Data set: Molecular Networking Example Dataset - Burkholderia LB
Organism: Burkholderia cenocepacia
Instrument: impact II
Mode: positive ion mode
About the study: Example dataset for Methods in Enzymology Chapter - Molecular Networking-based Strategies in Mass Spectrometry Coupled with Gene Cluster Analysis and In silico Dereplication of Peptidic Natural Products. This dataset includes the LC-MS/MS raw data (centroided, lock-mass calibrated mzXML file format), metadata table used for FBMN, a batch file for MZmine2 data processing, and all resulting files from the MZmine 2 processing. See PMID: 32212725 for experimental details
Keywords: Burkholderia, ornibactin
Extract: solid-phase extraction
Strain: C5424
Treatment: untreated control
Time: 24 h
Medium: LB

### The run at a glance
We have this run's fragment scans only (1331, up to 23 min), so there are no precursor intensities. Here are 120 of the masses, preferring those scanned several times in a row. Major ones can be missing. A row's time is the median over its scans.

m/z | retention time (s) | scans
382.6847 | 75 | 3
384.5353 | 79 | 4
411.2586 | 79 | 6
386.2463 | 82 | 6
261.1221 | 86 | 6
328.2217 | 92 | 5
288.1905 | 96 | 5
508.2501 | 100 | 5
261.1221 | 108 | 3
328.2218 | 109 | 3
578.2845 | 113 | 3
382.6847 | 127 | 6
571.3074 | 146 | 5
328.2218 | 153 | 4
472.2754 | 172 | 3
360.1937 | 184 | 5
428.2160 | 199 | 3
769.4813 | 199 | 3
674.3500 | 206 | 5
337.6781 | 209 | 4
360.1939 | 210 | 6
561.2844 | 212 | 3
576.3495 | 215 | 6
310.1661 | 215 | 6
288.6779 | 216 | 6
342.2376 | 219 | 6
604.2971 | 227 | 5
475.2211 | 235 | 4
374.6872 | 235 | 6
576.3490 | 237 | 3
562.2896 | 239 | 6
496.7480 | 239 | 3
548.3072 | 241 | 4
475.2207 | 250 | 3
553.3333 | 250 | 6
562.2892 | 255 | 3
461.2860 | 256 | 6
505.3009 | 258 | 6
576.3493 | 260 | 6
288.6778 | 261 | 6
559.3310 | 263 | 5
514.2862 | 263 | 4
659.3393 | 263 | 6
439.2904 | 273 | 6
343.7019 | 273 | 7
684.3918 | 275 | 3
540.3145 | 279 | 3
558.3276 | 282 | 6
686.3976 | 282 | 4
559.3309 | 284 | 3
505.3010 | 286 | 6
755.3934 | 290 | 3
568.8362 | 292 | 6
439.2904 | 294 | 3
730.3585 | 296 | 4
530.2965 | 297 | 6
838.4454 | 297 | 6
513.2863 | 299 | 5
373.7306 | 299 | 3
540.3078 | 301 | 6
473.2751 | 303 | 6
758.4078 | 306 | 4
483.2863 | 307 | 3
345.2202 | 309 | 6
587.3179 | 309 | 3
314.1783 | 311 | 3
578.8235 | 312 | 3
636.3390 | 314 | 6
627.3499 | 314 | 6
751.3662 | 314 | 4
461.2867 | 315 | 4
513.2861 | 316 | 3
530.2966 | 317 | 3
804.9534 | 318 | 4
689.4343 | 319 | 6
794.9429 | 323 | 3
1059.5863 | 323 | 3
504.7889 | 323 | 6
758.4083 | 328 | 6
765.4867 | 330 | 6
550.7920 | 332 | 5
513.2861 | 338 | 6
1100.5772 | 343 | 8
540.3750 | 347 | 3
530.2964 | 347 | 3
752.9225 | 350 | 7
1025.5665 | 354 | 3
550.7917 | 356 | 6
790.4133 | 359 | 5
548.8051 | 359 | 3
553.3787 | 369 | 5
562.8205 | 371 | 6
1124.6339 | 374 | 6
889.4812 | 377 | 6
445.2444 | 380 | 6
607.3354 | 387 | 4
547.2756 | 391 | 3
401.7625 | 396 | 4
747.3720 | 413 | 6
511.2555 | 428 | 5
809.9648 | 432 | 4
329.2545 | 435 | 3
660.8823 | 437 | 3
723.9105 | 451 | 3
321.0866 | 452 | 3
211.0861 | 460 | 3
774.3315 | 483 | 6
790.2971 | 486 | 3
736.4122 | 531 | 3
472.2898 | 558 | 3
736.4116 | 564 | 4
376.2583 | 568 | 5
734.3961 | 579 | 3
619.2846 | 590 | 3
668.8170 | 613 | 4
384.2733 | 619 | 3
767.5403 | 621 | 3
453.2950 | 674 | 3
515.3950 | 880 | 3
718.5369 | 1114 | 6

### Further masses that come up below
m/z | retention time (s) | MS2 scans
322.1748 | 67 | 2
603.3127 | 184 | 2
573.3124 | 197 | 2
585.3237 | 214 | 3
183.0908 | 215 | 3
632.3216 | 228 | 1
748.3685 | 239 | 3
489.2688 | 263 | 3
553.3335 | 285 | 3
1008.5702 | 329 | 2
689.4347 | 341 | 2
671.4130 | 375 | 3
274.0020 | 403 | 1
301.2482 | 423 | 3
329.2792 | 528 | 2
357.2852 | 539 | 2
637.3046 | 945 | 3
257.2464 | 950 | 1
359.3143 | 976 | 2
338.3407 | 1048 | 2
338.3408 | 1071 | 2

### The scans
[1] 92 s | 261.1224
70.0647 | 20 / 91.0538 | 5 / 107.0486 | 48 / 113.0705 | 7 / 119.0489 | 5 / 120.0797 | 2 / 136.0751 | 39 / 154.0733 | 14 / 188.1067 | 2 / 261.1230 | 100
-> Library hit: cyclo(tyrosyl-prolyl); C14H16N2O3; [M+H]+; O=C1C(Cc2ccc(O)cc2)N=C(O)C2CCCN12. Isomers are not excluded.
Annotated peaks:
  70.0647: C4H8N+ pyrrolinium (proline/pyrrolidine immonium)
  91.0538: C7H7+ benzyl/tropylium
  107.0486: C7H7O+ hydroxybenzyl
  113.0705: C5H9N2O+
  119.0489: C8H7O+
  136.0751: C8H10NO+ tyrosine immonium
  188.1067: C12H14NO+ (loss of C2H3NO2)
  261.1230: C14H17N2O3+ precursor

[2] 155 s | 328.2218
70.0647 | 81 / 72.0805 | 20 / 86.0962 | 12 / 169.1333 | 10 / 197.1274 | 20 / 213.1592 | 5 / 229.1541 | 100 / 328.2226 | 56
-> Tentatively Diprotin B, CC(C)CC(NC(=O)C1CCCN1C(=O)C(N)C(C)C)C(=O)O or a related isomer (C16H29N3O4, [M+H]+).
Candidates for C16H29N3O4 [M+H]+, with the chance of each:
  Diprotin B, CC(C)CC(NC(=O)C1CCCN1C(=O)C(N)C(C)C)C(=O)O: 0.30
  CCC(C)C(NC(=O)C1CCCN1C(=O)C(N)C(C)C)C(=O)O: 0.11
  something else: 0.59
Annotated peaks:
  70.0647: C4H8N+
  72.0805: C4H10N+
  86.0962: C5H12N+
  169.1333: C9H17N2O+
  197.1274: C10H17N2O2+
  213.1592: C11H21N2O2+
  229.1541: C11H21N2O3+ (loss of C5H9NO)
  328.2226: C16H30N3O4+ precursor

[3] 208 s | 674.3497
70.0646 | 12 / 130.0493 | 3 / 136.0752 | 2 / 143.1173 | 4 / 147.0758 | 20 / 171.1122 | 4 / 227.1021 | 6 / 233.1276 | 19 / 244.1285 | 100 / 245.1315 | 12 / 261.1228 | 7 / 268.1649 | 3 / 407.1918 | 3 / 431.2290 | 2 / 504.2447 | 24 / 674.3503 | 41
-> Tentatively CC(N)C(=O)NC(C(=O)N1CCCC1C(=O)NC(Cc1ccc(O)cc1)C(=O)N1CCCC1C(=O)NC(CCC(N)=O)C(=O)O)C(C)C or a related isomer (C32H47N7O9, [M+H]+).
Annotated peaks:
  70.0646: C4H8N+
  143.1173: C7H15N2O+
  147.0758: C5H11N2O3+
  233.1276: C13H17N2O2+
  261.1228: C14H17N2O3+
  674.3503: C32H48N7O9+ precursor

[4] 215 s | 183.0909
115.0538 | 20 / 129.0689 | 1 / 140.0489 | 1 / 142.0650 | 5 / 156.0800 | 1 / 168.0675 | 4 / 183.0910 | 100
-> Best structure, with high confidence: Harman, Cc1nccc2c1[nH]c1ccccc12 (C12H10N2, [M+H]+). Class: Harmala alkaloids.
Candidates for C12H10N2 [M+H]+, with the chance of each:
  Harman, Cc1nccc2c1[nH]c1ccccc12: 0.93
  something else: 0.07
Annotated peaks:
  115.0538: C9H7+ (loss of C3H4N2)
  142.0650: C10H8N+ (loss of C2H3N)
  156.0800: C11H10N+ (loss of HCN)
  183.0910: C12H11N2+ precursor

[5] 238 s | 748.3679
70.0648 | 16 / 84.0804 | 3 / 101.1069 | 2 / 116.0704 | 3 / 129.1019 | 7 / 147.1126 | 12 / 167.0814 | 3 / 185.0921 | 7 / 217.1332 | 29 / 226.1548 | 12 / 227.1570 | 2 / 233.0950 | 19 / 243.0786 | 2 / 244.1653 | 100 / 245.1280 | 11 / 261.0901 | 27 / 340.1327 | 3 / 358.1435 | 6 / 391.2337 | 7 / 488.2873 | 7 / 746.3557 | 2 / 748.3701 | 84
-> [M+H]+ of C35H53N7O9S; probably CSCCC(NC(=O)C(N)CCC(=O)O)C(=O)N1CCCC1C(=O)NC(Cc1ccccc1)C(=O)N1CCCC1C(=O)NC(CCCCN)C(=O)O or a near isomer.
Annotated peaks:
  70.0648: C4H8N+
  129.1019: C6H13N2O+
  147.1126: C6H15N2O2+
  185.0921: C8H13N2O3+
  217.1332: C13H17N2O+
  226.1548: C11H20N3O2+
  244.1653: C11H22N3O3+
  748.3701: C35H54N7O9S+ precursor

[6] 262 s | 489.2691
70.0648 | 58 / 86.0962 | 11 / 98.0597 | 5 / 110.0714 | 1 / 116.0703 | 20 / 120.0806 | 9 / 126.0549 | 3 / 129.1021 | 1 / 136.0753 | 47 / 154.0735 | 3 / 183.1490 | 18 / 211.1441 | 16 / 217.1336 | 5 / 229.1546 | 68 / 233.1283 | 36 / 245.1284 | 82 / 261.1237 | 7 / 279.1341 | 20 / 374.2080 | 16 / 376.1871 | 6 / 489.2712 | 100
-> Tentatively CC(C)CC(N)C(=O)N1CCCC1C(=O)NC(Cc1ccc(O)cc1)C(=O)N1CCCC1C(=O)O or a related isomer (C25H36N4O6, [M+H]+). Class: Polypeptides.
Candidates for C25H36N4O6 [M+H]+, with the chance of each:
  CC(C)CC(N)C(=O)N1CCCC1C(=O)NC(Cc1ccc(O)cc1)C(=O)N1CCCC1C(=O)O: 0.11
  something else: 0.89
Annotated peaks:
  70.0648: C4H8N+
  86.0962: C5H12N+
  98.0597: C5H8NO+
  116.0703: C5H10NO2+
  120.0806: C8H10N+
  136.0753: C8H10NO+
  183.1490: C10H19N2O+
  211.1441: C11H19N2O2+
  217.1336: C13H17N2O+
  229.1546: C11H21N2O3+
  233.1283: C13H17N2O2+
  245.1284: C14H17N2O2+
  489.2712: C25H37N4O6+ precursor

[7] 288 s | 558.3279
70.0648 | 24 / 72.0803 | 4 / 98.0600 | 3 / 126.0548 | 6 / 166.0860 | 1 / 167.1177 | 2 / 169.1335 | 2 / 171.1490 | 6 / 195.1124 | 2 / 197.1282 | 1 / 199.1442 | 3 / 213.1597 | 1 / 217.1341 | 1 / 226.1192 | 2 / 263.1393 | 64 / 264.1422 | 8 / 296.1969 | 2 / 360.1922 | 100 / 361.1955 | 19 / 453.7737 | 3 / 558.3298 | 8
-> [M+H]+ of C29H43N5O6; probably CC(C)C(N)C(=O)NC(C(=O)N1CCCC1C(=O)N1CCCC1C(=O)NC(Cc1ccccc1)C(=O)O)C(C)C or a near isomer.
Annotated peaks:
  70.0648: C4H8N+
  72.0803: C4H10N+
  126.0548: C6H8NO2+
  171.1490: C9H19N2O+
  360.1922: C19H26N3O4+
  558.3298: C29H44N5O6+ precursor

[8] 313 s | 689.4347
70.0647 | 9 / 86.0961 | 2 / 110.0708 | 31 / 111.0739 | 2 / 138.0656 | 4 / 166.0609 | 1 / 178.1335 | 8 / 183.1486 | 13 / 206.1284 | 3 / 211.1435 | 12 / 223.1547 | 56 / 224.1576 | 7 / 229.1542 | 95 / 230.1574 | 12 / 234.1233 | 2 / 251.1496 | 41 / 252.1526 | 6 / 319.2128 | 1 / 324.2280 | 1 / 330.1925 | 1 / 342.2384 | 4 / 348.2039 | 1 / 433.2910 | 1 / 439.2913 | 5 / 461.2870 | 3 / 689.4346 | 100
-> Tentatively CC(C)CC(NC(=O)C1CCCN1C(=O)C(CC(C)C)NC(=O)C1CCCN1C(=O)C(CC(C)C)NC(=O)C(N)Cc1cnc[nH]1)C(=O)O or a related isomer (C34H56N8O7, [M+H]+).
Candidates for C34H56N8O7 [M+H]+, with the chance of each:
  CC(C)CC(NC(=O)C1CCCN1C(=O)C(CC(C)C)NC(=O)C1CCCN1C(=O)C(CC(C)C)NC(=O)C(N)Cc1cnc[nH]1)C(=O)O: 0.31
  CC(C)CC(N)C(=O)NC(Cc1cnc[nH]1)C(=O)NC(CC(C)C)C(=O)N1CCCC1C(=O)NC(CC(C)C)C(=O)N1CCCC1C(=O)O: 0.04
  something else: 0.65
Annotated peaks:
  70.0647: C4H8N+
  110.0708: C5H8N3+
  138.0656: C6H8N3O+
  178.1335: C10H16N3+
  183.1486: C10H19N2O+
  211.1435: C11H19N2O2+
  229.1542: C11H21N2O3+
  689.4346: C34H57N8O7+ precursor

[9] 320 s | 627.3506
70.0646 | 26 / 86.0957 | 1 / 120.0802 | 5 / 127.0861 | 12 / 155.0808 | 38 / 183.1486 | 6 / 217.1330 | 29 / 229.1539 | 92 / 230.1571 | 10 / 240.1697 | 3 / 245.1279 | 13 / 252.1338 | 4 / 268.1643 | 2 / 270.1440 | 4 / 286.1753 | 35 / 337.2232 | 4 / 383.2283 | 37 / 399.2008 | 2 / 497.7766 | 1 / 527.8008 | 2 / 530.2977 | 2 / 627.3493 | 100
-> [M+H]+ of C32H46N6O7; probably Isoleucine, L-prolyl-phenylalanyl-prolylglycyl-prolyl-, CCC(C)C(NC(=O)C1CCCN1C(=O)CNC(=O)C1CCCN1C(=O)C(Cc1ccccc1)NC(=O)C1CCCN1)C(=O)O or a near isomer.
Annotated peaks:
  70.0646: C4H8N+
  120.0802: C8H10N+
  127.0861: C6H11N2O+
  155.0808: C7H11N2O2+
  183.1486: C10H19N2O+
  217.1330: C13H17N2O+
  229.1539: C11H21N2O3+
  245.1279: C14H17N2O2+
  252.1338: C12H18N3O3+
  270.1440: C12H20N3O4+
  286.1753: C13H24N3O4+
  627.3493: C32H47N6O7+ precursor

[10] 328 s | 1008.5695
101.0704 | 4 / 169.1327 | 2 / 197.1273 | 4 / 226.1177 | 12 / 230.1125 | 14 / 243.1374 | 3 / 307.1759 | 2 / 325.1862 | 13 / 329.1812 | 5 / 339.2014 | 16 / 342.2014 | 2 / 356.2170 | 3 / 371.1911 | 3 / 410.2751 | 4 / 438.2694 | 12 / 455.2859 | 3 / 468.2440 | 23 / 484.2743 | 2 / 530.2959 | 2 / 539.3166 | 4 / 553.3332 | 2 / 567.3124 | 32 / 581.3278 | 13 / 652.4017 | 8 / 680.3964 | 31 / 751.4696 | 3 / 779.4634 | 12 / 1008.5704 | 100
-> Tentatively CCC(C)C(NC(=O)C(CCC(=O)O)NC(=O)C(CC(C)C)NC(=O)C(CCC(N)=O)NC(=O)C1CCCN1C(=O)C(N)C(C)C)C(=O)NC(C(=O)N1CCCC1C(=O)NC(CC(N)=O)C(=O)O)C(C)C or a related isomer (C46H77N11O14, [M+H]+).
Candidates for C46H77N11O14 [M+H]+, with the chance of each:
  CCC(C)C(NC(=O)C(CCC(=O)O)NC(=O)C(CC(C)C)NC(=O)C(CCC(N)=O)NC(=O)C1CCCN1C(=O)C(N)C(C)C)C(=O)NC(C(=O)N1CCCC1C(=O)NC(CC(N)=O)C(=O)O)C(C)C: 0.26
  something else: 0.74
Annotated peaks:
  101.0704: C4H9N2O+
  169.1327: C9H17N2O+
  197.1273: C10H17N2O2+
  226.1177: C10H16N3O3+
  1008.5704: C46H78N11O14+ precursor

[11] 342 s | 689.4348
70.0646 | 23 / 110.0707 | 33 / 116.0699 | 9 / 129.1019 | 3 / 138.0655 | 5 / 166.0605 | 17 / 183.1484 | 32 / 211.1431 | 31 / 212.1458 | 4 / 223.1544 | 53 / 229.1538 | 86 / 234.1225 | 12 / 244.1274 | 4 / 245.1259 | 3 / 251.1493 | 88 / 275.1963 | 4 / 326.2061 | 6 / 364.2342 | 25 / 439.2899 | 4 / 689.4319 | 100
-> Tentatively CC(C)CC(N)C(=O)NC(Cc1cnc[nH]1)C(=O)NC(CC(C)C)C(=O)N1CCCC1C(=O)NC(CC(C)C)C(=O)N1CCCC1C(=O)O or a related isomer (C34H56N8O7, [M+H]+). Class: Polypeptides.
Annotated peaks:
  70.0646: C4H8N+
  110.0707: C5H8N3+
  116.0699: C5H10NO2+
  138.0655: C6H8N3O+
  166.0605: C7H8N3O2+
  183.1484: C10H19N2O+
  211.1431: C11H19N2O2+
  229.1538: C11H21N2O3+
  234.1225: C12H16N3O2+
  689.4319: C34H57N8O7+ precursor

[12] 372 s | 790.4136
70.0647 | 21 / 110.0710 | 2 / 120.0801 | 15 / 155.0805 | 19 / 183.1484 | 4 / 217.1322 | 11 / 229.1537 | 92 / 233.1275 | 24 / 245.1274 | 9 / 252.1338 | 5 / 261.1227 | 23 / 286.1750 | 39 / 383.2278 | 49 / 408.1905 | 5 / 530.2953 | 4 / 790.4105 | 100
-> [M+H]+ of C41H55N7O9; probably CCC(C)C(NC(=O)C1CCCN1C(=O)CNC(=O)C1CCCN1C(=O)C(Cc1ccccc1)NC(=O)C1CCCN1C(=O)C(N)Cc1ccc(O)cc1)C(=O)O or a near isomer.
Annotated peaks:
  70.0647: C4H8N+
  120.0801: C8H10N+
  155.0805: C7H11N2O2+
  183.1484: C10H19N2O+
  217.1322: C13H17N2O+
  229.1537: C11H21N2O3+
  233.1275: C13H17N2O2+
  245.1274: C14H17N2O2+
  252.1338: C12H18N3O3+
  261.1227: C14H17N2O3+
  790.4105: C41H56N7O9+ precursor

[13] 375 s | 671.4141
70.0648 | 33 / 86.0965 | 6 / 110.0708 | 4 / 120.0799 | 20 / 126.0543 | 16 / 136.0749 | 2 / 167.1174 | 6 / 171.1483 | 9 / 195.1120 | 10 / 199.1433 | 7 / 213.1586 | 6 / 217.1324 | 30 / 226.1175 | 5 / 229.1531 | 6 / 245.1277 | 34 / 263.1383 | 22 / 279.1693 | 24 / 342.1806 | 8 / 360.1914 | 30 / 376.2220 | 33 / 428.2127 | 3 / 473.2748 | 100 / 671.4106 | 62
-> Tentatively CC(C)CC(NC(=O)C(Cc1ccccc1)NC(=O)C1CCCN1C(=O)C1CCCN1C(=O)C(NC(=O)C(N)C(C)C)C(C)C)C(=O)O or a related isomer (C35H54N6O7, [M+H]+).
Annotated peaks:
  70.0648: C4H8N+
  86.0965: C5H12N+
  120.0799: C8H10N+
  126.0543: C6H8NO2+
  167.1174: C9H15N2O+
  171.1483: C9H19N2O+
  195.1120: C10H15N2O2+
  199.1433: C10H19N2O2+
  213.1586: C11H21N2O2+
  217.1324: C13H17N2O+
  226.1175: C10H16N3O3+
  229.1531: C11H21N2O3+
  245.1277: C14H17N2O2+
  263.1383: C14H19N2O3+
  279.1693: C15H23N2O3+
  473.2748: C25H37N4O5+
  671.4106: C35H55N6O7+ precursor

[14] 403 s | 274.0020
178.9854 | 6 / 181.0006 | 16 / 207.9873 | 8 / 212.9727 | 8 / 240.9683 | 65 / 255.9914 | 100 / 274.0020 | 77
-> [M+H]+ of C10H11NO2S3, probably 7-hydroxy-5,8-bis(methylsulanyl)-4H-1,4-benzothiazin-3-one, CSc1cc(O)c(SC)c2c1NC(=O)CS2.
Candidates for C10H11NO2S3 [M+H]+, with the chance of each:
  7-hydroxy-5,8-bis(methylsulanyl)-4H-1,4-benzothiazin-3-one, CSc1cc(O)c(SC)c2c1NC(=O)CS2: 0.83
  something else: 0.17
Annotated peaks:
  207.9873: C9H6NOS2+
  255.9914: C10H10NOS3+ (loss of H2O)
  274.0020: C10H12NO2S3+ precursor

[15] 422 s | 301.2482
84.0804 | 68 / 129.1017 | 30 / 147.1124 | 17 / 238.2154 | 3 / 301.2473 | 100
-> [M+H]+ of C16H32N2O3, probably Lys-C10:0, CCCCCCCCCC(=O)NC(CCCCN)C(=O)O.
Candidates for C16H32N2O3 [M+H]+, with the chance of each:
  Lys-C10:0, CCCCCCCCCC(=O)NC(CCCCN)C(=O)O: 0.74
  something else: 0.26
Annotated peaks:
  84.0804: C5H10N+
  129.1017: C6H13N2O+
  147.1124: C6H15N2O2+ (*NC(CCCCN)C(=O)O)
  301.2473: C16H33N2O3+ precursor

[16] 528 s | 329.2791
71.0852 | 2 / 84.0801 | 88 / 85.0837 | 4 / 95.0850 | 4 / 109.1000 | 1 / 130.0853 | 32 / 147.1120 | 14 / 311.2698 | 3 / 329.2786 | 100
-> C18H36N2O3, seen as [M+H]+. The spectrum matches Lauroyl Lysine, CCCCCCCCCCCC(=O)NCCCCC(N)C(=O)O (MSI level 2). The isomer Lys-C12:0 fits about as well.
Annotated peaks:
  71.0852: C5H11+
  84.0801: C5H10N+
  95.0850: C7H11+
  109.1000: C8H13+
  130.0853: C6H12NO2+
  147.1120: C6H15N2O2+
  329.2786: C18H37N2O3+ precursor

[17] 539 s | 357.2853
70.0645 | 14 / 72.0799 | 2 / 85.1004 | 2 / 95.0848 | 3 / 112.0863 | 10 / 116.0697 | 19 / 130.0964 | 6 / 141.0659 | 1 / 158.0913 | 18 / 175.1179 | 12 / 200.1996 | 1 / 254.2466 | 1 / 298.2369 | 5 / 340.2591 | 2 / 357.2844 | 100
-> Formula C18H36N4O3, ion [M+H]+. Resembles Arg-C12:0 (CCCCCCCCCCCC(=O)NC(CCCN=C(N)N)C(=O)O) but not peak for peak; possibly an isomer. Branching and double-bond position are not determined by this spectrum.
Annotated peaks:
  70.0645: C4H8N+
  72.0799: C4H10N+
  85.1004: C6H13+
  95.0848: C7H11+
  112.0863: C5H10N3+
  116.0697: C5H10NO2+
  130.0964: C5H12N3O+
  141.0659: C6H9N2O2+
  158.0913: C6H12N3O2+
  175.1179: C6H15N4O2+
  200.1996: C12H26NO+
  254.2466: C16H32NO+
  298.2369: C17H32NO3+ (loss of CH5N3)
  340.2591: C18H34N3O3+ (loss of NH3)
  357.2844: C18H37N4O3+ precursor

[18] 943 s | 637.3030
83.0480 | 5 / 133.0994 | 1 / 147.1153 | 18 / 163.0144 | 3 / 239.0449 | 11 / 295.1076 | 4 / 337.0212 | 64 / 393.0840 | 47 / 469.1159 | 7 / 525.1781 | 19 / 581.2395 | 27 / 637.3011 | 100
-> Tentatively CC(C)(C)c1ccc(OP2(=O)OCC3(CO2)COP(=O)(Oc2ccc(C(C)(C)C)cc2C(C)(C)C)OC3)c(C(C)(C)C)c1 (C33H50O8P2, [M+H]+).
Candidates for C33H50O8P2 [M+H]+, with the chance of each:
  CC(C)(C)c1ccc(OP2(=O)OCC3(CO2)COP(=O)(Oc2ccc(C(C)(C)C)cc2C(C)(C)C)OC3)c(C(C)(C)C)c1: 0.64
  something else: 0.36
Annotated peaks:
  83.0480: C5H7O+
  147.1153: C11H15+
  163.0144: C5H8O4P+
  393.0840: C15H23O8P2+
  469.1159: C21H27O8P2+
  525.1781: C25H35O8P2+
  581.2395: C29H43O8P2+ (loss of C4H8)
  637.3011: C33H51O8P2+ precursor

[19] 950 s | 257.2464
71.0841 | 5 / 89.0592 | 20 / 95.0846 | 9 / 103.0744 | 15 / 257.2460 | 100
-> Tentatively Ethyl myristate, CCCCCCCCCCCCCC(=O)OCC or a related isomer (C16H32O2, [M+H]+).
Candidates for C16H32O2 [M+H]+, with the chance of each:
  Ethyl myristate, CCCCCCCCCCCCCC(=O)OCC: 0.48
  Dodecyl butyrate, CCCCCCCCCCCCOC(=O)CCC: 0.07
  Dodecyl isobutyrate, CCCCCCCCCCCCOC(=O)C(C)C: 0.06
  something else: 0.39
Annotated peaks:
  71.0841: C5H11+
  95.0846: C7H11+
  103.0744: C5H11O2+
  257.2460: C16H33O2+ precursor

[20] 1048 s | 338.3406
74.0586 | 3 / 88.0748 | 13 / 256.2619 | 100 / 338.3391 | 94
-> Tentatively N-cyclohexylhexadecanamide, CCCCCCCCCCCCCCCC(=O)NC1CCCCC1 or a related isomer (C22H43NO, [M+H]+).
Candidates for C22H43NO [M+H]+, with the chance of each:
  N-cyclohexylhexadecanamide, CCCCCCCCCCCCCCCC(=O)NC1CCCCC1: 0.40
  something else: 0.60
Annotated peaks:
  88.0748: C4H10NO+
  256.2619: C16H34NO+ (loss of C6H10)
  338.3391: C22H44NO+ precursor

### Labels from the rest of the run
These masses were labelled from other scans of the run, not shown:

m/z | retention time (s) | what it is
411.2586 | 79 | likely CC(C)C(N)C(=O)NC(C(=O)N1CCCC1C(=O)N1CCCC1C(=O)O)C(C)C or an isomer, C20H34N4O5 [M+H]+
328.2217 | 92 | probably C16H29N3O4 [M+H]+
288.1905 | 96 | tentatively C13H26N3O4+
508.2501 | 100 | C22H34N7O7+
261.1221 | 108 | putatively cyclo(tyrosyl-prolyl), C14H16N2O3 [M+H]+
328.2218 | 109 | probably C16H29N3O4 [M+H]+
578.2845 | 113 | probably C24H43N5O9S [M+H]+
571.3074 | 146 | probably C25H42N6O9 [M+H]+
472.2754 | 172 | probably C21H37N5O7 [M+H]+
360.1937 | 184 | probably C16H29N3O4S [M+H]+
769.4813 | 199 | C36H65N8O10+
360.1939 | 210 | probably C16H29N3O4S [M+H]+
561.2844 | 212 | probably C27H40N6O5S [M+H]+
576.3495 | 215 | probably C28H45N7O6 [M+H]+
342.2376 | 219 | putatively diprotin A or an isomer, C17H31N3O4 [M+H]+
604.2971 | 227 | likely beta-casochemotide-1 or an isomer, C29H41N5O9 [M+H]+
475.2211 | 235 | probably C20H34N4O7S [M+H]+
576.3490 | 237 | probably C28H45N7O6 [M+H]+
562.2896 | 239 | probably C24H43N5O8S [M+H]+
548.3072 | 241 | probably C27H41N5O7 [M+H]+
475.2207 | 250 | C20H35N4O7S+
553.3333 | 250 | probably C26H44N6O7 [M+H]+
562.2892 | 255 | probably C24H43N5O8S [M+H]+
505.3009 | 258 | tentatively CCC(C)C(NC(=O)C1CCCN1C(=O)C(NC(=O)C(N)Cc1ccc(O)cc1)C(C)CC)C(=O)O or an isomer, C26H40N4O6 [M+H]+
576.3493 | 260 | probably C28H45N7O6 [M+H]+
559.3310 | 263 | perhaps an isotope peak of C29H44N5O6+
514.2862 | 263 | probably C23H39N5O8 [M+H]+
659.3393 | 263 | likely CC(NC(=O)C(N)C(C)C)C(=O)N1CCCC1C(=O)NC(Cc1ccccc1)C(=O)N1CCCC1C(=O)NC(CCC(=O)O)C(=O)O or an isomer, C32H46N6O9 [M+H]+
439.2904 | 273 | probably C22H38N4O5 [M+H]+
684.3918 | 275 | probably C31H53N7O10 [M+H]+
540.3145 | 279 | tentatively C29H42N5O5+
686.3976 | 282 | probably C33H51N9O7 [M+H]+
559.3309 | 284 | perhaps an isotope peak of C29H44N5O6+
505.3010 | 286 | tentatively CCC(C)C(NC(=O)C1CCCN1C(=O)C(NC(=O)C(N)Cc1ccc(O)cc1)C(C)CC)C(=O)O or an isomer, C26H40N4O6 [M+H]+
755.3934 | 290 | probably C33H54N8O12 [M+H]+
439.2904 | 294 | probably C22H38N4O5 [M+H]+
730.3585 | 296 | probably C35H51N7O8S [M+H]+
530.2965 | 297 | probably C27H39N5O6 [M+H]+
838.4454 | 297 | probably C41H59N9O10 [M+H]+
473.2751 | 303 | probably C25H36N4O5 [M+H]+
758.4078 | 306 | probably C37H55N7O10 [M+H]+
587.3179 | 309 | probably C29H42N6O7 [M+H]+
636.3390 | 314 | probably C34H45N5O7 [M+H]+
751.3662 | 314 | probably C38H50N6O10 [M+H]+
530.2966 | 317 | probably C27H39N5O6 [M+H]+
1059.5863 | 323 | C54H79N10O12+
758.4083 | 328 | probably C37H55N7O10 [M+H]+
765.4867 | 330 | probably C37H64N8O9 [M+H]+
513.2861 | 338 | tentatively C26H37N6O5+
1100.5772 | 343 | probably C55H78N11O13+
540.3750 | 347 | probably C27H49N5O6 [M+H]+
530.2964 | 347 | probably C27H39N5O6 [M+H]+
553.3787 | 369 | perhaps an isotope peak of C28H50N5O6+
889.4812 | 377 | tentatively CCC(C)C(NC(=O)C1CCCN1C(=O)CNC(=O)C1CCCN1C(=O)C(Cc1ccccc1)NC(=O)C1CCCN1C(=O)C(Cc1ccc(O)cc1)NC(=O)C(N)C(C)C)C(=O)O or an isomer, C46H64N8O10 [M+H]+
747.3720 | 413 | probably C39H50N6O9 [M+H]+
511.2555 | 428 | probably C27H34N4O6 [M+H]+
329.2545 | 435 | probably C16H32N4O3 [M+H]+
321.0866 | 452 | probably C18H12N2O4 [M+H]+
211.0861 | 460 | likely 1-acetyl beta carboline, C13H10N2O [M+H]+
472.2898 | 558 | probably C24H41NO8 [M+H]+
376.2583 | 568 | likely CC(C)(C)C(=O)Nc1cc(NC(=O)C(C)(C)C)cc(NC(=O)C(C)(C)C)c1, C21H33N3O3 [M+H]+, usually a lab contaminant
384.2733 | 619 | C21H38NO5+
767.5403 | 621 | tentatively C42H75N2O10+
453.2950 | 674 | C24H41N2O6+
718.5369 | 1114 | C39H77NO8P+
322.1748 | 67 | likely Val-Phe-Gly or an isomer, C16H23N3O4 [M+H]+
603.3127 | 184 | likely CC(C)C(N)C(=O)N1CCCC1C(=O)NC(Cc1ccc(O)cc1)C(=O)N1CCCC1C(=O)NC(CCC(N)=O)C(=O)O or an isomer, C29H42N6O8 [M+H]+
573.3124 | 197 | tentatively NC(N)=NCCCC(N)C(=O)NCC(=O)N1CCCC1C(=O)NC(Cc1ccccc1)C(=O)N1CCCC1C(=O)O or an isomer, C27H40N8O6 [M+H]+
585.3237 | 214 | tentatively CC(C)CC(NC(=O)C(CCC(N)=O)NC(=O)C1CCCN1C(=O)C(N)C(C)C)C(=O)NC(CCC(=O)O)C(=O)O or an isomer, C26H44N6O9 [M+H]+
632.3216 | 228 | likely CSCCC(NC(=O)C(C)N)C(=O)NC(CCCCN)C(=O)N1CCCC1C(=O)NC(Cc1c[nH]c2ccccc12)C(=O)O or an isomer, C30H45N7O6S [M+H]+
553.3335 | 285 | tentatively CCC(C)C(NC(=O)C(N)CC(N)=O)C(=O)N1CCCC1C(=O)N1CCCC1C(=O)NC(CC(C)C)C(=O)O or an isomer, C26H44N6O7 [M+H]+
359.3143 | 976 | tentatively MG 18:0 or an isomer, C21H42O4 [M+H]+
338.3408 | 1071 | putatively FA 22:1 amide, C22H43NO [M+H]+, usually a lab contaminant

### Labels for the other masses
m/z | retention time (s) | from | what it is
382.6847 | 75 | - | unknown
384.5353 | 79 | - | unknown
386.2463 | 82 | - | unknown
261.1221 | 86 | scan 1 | putatively cyclo(tyrosyl-prolyl), C14H16N2O3 [M+H]+
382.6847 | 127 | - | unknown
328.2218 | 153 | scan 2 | tentatively Diprotin B or an isomer, C16H29N3O4 [M+H]+
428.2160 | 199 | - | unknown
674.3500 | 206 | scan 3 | tentatively CC(N)C(=O)NC(C(=O)N1CCCC1C(=O)NC(Cc1ccc(O)cc1)C(=O)N1CCCC1C(=O)NC(CCC(N)=O)C(=O)O)C(C)C or an isomer, C32H47N7O9 [M+H]+
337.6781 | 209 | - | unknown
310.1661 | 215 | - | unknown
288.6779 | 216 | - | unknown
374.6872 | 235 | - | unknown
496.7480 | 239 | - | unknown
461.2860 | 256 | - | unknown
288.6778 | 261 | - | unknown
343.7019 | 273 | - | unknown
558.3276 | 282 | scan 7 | likely CC(C)C(N)C(=O)NC(C(=O)N1CCCC1C(=O)N1CCCC1C(=O)NC(Cc1ccccc1)C(=O)O)C(C)C or an isomer, C29H43N5O6 [M+H]+
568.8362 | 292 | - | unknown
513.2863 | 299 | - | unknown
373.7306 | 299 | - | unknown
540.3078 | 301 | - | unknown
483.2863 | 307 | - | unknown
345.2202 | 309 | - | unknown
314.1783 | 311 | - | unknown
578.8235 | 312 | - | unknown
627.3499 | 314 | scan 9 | likely Isoleucine, L-prolyl-phenylalanyl-prolylglycyl-prolyl- or an isomer, C32H46N6O7 [M+H]+
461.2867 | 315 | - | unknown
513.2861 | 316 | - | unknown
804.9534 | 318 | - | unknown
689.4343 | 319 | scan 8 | tentatively CC(C)CC(NC(=O)C1CCCN1C(=O)C(CC(C)C)NC(=O)C1CCCN1C(=O)C(CC(C)C)NC(=O)C(N)Cc1cnc[nH]1)C(=O)O or an isomer, C34H56N8O7 [M+H]+
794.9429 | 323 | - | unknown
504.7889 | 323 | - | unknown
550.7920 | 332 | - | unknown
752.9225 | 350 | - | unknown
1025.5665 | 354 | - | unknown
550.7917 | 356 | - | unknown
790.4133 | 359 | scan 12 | likely CCC(C)C(NC(=O)C1CCCN1C(=O)CNC(=O)C1CCCN1C(=O)C(Cc1ccccc1)NC(=O)C1CCCN1C(=O)C(N)Cc1ccc(O)cc1)C(=O)O or an isomer, C41H55N7O9 [M+H]+
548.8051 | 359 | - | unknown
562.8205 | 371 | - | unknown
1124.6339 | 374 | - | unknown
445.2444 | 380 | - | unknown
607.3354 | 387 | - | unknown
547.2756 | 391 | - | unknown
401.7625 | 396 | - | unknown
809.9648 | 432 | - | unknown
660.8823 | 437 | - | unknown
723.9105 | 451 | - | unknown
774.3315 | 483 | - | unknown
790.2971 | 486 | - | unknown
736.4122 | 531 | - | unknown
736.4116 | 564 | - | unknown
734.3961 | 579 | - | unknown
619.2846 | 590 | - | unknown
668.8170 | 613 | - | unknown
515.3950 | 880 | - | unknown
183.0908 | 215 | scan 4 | Harman, C12H10N2 [M+H]+
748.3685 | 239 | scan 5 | likely CSCCC(NC(=O)C(N)CCC(=O)O)C(=O)N1CCCC1C(=O)NC(Cc1ccccc1)C(=O)N1CCCC1C(=O)NC(CCCCN)C(=O)O or an isomer, C35H53N7O9S [M+H]+
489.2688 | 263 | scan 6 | tentatively CC(C)CC(N)C(=O)N1CCCC1C(=O)NC(Cc1ccc(O)cc1)C(=O)N1CCCC1C(=O)O or an isomer, C25H36N4O6 [M+H]+
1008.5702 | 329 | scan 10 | tentatively CCC(C)C(NC(=O)C(CCC(=O)O)NC(=O)C(CC(C)C)NC(=O)C(CCC(N)=O)NC(=O)C1CCCN1C(=O)C(N)C(C)C)C(=O)NC(C(=O)N1CCCC1C(=O)NC(CC(N)=O)C(=O)O)C(C)C or an isomer, C46H77N11O14 [M+H]+
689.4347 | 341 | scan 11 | tentatively CC(C)CC(N)C(=O)NC(Cc1cnc[nH]1)C(=O)NC(CC(C)C)C(=O)N1CCCC1C(=O)NC(CC(C)C)C(=O)N1CCCC1C(=O)O or an isomer, C34H56N8O7 [M+H]+
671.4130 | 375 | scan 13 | tentatively CC(C)CC(NC(=O)C(Cc1ccccc1)NC(=O)C1CCCN1C(=O)C1CCCN1C(=O)C(NC(=O)C(N)C(C)C)C(C)C)C(=O)O or an isomer, C35H54N6O7 [M+H]+
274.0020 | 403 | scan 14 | likely 7-hydroxy-5,8-bis(methylsulanyl)-4H-1,4-benzothiazin-3-one, C10H11NO2S3 [M+H]+
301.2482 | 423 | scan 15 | likely Lys-C10:0, C16H32N2O3 [M+H]+
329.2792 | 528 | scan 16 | putatively Lauroyl Lysine or an isomer, C18H36N2O3 [M+H]+
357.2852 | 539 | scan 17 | tentatively Arg-C12:0 or an isomer, C18H36N4O3 [M+H]+
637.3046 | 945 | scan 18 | tentatively CC(C)(C)c1ccc(OP2(=O)OCC3(CO2)COP(=O)(Oc2ccc(C(C)(C)C)cc2C(C)(C)C)OC3)c(C(C)(C)C)c1, C33H50O8P2 [M+H]+, usually a lab contaminant
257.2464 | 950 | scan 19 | tentatively Ethyl myristate or an isomer, C16H32O2 [M+H]+
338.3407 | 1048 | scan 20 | tentatively N-cyclohexylhexadecanamide or an isomer, C22H43NO [M+H]+, usually a lab contaminant

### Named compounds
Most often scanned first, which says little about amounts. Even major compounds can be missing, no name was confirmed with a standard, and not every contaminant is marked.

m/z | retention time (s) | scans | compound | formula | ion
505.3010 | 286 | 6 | tentatively CCC(C)C(NC(=O)C1CCCN1C(=O)C(NC(=O)C(N)Cc1ccc(O)cc1)C(C)CC)C(=O)O or an isomer | C26H40N4O6 | [M+H]+
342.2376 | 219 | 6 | putatively diprotin A or an isomer | C17H31N3O4 | [M+H]+
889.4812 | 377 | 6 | tentatively CCC(C)C(NC(=O)C1CCCN1C(=O)CNC(=O)C1CCCN1C(=O)C(Cc1ccccc1)NC(=O)C1CCCN1C(=O)C(Cc1ccc(O)cc1)NC(=O)C(N)C(C)C)C(=O)O or an isomer | C46H64N8O10 | [M+H]+
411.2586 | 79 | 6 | likely CC(C)C(N)C(=O)NC(C(=O)N1CCCC1C(=O)N1CCCC1C(=O)O)C(C)C or an isomer | C20H34N4O5 | [M+H]+
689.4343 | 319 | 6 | tentatively CC(C)CC(NC(=O)C1CCCN1C(=O)C(CC(C)C)NC(=O)C1CCCN1C(=O)C(CC(C)C)NC(=O)C(N)Cc1cnc[nH]1)C(=O)O or an isomer | C34H56N8O7 | [M+H]+
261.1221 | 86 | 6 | putatively cyclo(tyrosyl-prolyl) | C14H16N2O3 | [M+H]+
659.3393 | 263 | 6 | likely CC(NC(=O)C(N)C(C)C)C(=O)N1CCCC1C(=O)NC(Cc1ccccc1)C(=O)N1CCCC1C(=O)NC(CCC(=O)O)C(=O)O or an isomer | C32H46N6O9 | [M+H]+
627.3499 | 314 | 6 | likely Isoleucine, L-prolyl-phenylalanyl-prolylglycyl-prolyl- or an isomer | C32H46N6O7 | [M+H]+
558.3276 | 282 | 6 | likely CC(C)C(N)C(=O)NC(C(=O)N1CCCC1C(=O)N1CCCC1C(=O)NC(Cc1ccccc1)C(=O)O)C(C)C or an isomer | C29H43N5O6 | [M+H]+
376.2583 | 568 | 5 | likely CC(C)(C)C(=O)Nc1cc(NC(=O)C(C)(C)C)cc(NC(=O)C(C)(C)C)c1, usually a lab contaminant | C21H33N3O3 | [M+H]+
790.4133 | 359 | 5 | likely CCC(C)C(NC(=O)C1CCCN1C(=O)CNC(=O)C1CCCN1C(=O)C(Cc1ccccc1)NC(=O)C1CCCN1C(=O)C(N)Cc1ccc(O)cc1)C(=O)O or an isomer | C41H55N7O9 | [M+H]+
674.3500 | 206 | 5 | tentatively CC(N)C(=O)NC(C(=O)N1CCCC1C(=O)NC(Cc1ccc(O)cc1)C(=O)N1CCCC1C(=O)NC(CCC(N)=O)C(=O)O)C(C)C or an isomer | C32H47N7O9 | [M+H]+
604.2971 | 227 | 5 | likely beta-casochemotide-1 or an isomer | C29H41N5O9 | [M+H]+
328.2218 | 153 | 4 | tentatively Diprotin B or an isomer | C16H29N3O4 | [M+H]+
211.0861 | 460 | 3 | likely 1-acetyl beta carboline | C13H10N2O | [M+H]+
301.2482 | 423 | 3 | likely Lys-C10:0 | C16H32N2O3 | [M+H]+
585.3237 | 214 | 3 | tentatively CC(C)CC(NC(=O)C(CCC(N)=O)NC(=O)C1CCCN1C(=O)C(N)C(C)C)C(=O)NC(CCC(=O)O)C(=O)O or an isomer | C26H44N6O9 | [M+H]+
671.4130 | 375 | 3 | tentatively CC(C)CC(NC(=O)C(Cc1ccccc1)NC(=O)C1CCCN1C(=O)C1CCCN1C(=O)C(NC(=O)C(N)C(C)C)C(C)C)C(=O)O or an isomer | C35H54N6O7 | [M+H]+
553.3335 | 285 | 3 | tentatively CCC(C)C(NC(=O)C(N)CC(N)=O)C(=O)N1CCCC1C(=O)N1CCCC1C(=O)NC(CC(C)C)C(=O)O or an isomer | C26H44N6O7 | [M+H]+
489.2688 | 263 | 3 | tentatively CC(C)CC(N)C(=O)N1CCCC1C(=O)NC(Cc1ccc(O)cc1)C(=O)N1CCCC1C(=O)O or an isomer | C25H36N4O6 | [M+H]+
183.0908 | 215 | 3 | Harman | C12H10N2 | [M+H]+
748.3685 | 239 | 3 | likely CSCCC(NC(=O)C(N)CCC(=O)O)C(=O)N1CCCC1C(=O)NC(Cc1ccccc1)C(=O)N1CCCC1C(=O)NC(CCCCN)C(=O)O or an isomer | C35H53N7O9S | [M+H]+
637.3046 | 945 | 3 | tentatively CC(C)(C)c1ccc(OP2(=O)OCC3(CO2)COP(=O)(Oc2ccc(C(C)(C)C)cc2C(C)(C)C)OC3)c(C(C)(C)C)c1, usually a lab contaminant | C33H50O8P2 | [M+H]+
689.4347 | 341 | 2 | tentatively CC(C)CC(N)C(=O)NC(Cc1cnc[nH]1)C(=O)NC(CC(C)C)C(=O)N1CCCC1C(=O)NC(CC(C)C)C(=O)N1CCCC1C(=O)O or an isomer | C34H56N8O7 | [M+H]+
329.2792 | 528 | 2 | putatively Lauroyl Lysine or an isomer | C18H36N2O3 | [M+H]+
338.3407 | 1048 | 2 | tentatively N-cyclohexylhexadecanamide or an isomer, usually a lab contaminant | C22H43NO | [M+H]+
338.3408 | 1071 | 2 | putatively FA 22:1 amide, usually a lab contaminant | C22H43NO | [M+H]+
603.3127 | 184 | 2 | likely CC(C)C(N)C(=O)N1CCCC1C(=O)NC(Cc1ccc(O)cc1)C(=O)N1CCCC1C(=O)NC(CCC(N)=O)C(=O)O or an isomer | C29H42N6O8 | [M+H]+
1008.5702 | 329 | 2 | tentatively CCC(C)C(NC(=O)C(CCC(=O)O)NC(=O)C(CC(C)C)NC(=O)C(CCC(N)=O)NC(=O)C1CCCN1C(=O)C(N)C(C)C)C(=O)NC(C(=O)N1CCCC1C(=O)NC(CC(N)=O)C(=O)O)C(C)C or an isomer | C46H77N11O14 | [M+H]+
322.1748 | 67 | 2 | likely Val-Phe-Gly or an isomer | C16H23N3O4 | [M+H]+
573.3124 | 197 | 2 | tentatively NC(N)=NCCCC(N)C(=O)NCC(=O)N1CCCC1C(=O)NC(Cc1ccccc1)C(=O)N1CCCC1C(=O)O or an isomer | C27H40N8O6 | [M+H]+
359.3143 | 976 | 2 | tentatively MG 18:0 or an isomer | C21H42O4 | [M+H]+
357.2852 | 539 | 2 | tentatively Arg-C12:0 or an isomer | C18H36N4O3 | [M+H]+
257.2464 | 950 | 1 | tentatively Ethyl myristate or an isomer | C16H32O2 | [M+H]+
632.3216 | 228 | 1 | likely CSCCC(NC(=O)C(C)N)C(=O)NC(CCCCN)C(=O)N1CCCC1C(=O)NC(Cc1c[nH]c2ccccc12)C(=O)O or an isomer | C30H45N7O6S | [M+H]+
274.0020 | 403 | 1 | likely 7-hydroxy-5,8-bis(methylsulanyl)-4H-1,4-benzothiazin-3-one | C10H11NO2S3 | [M+H]+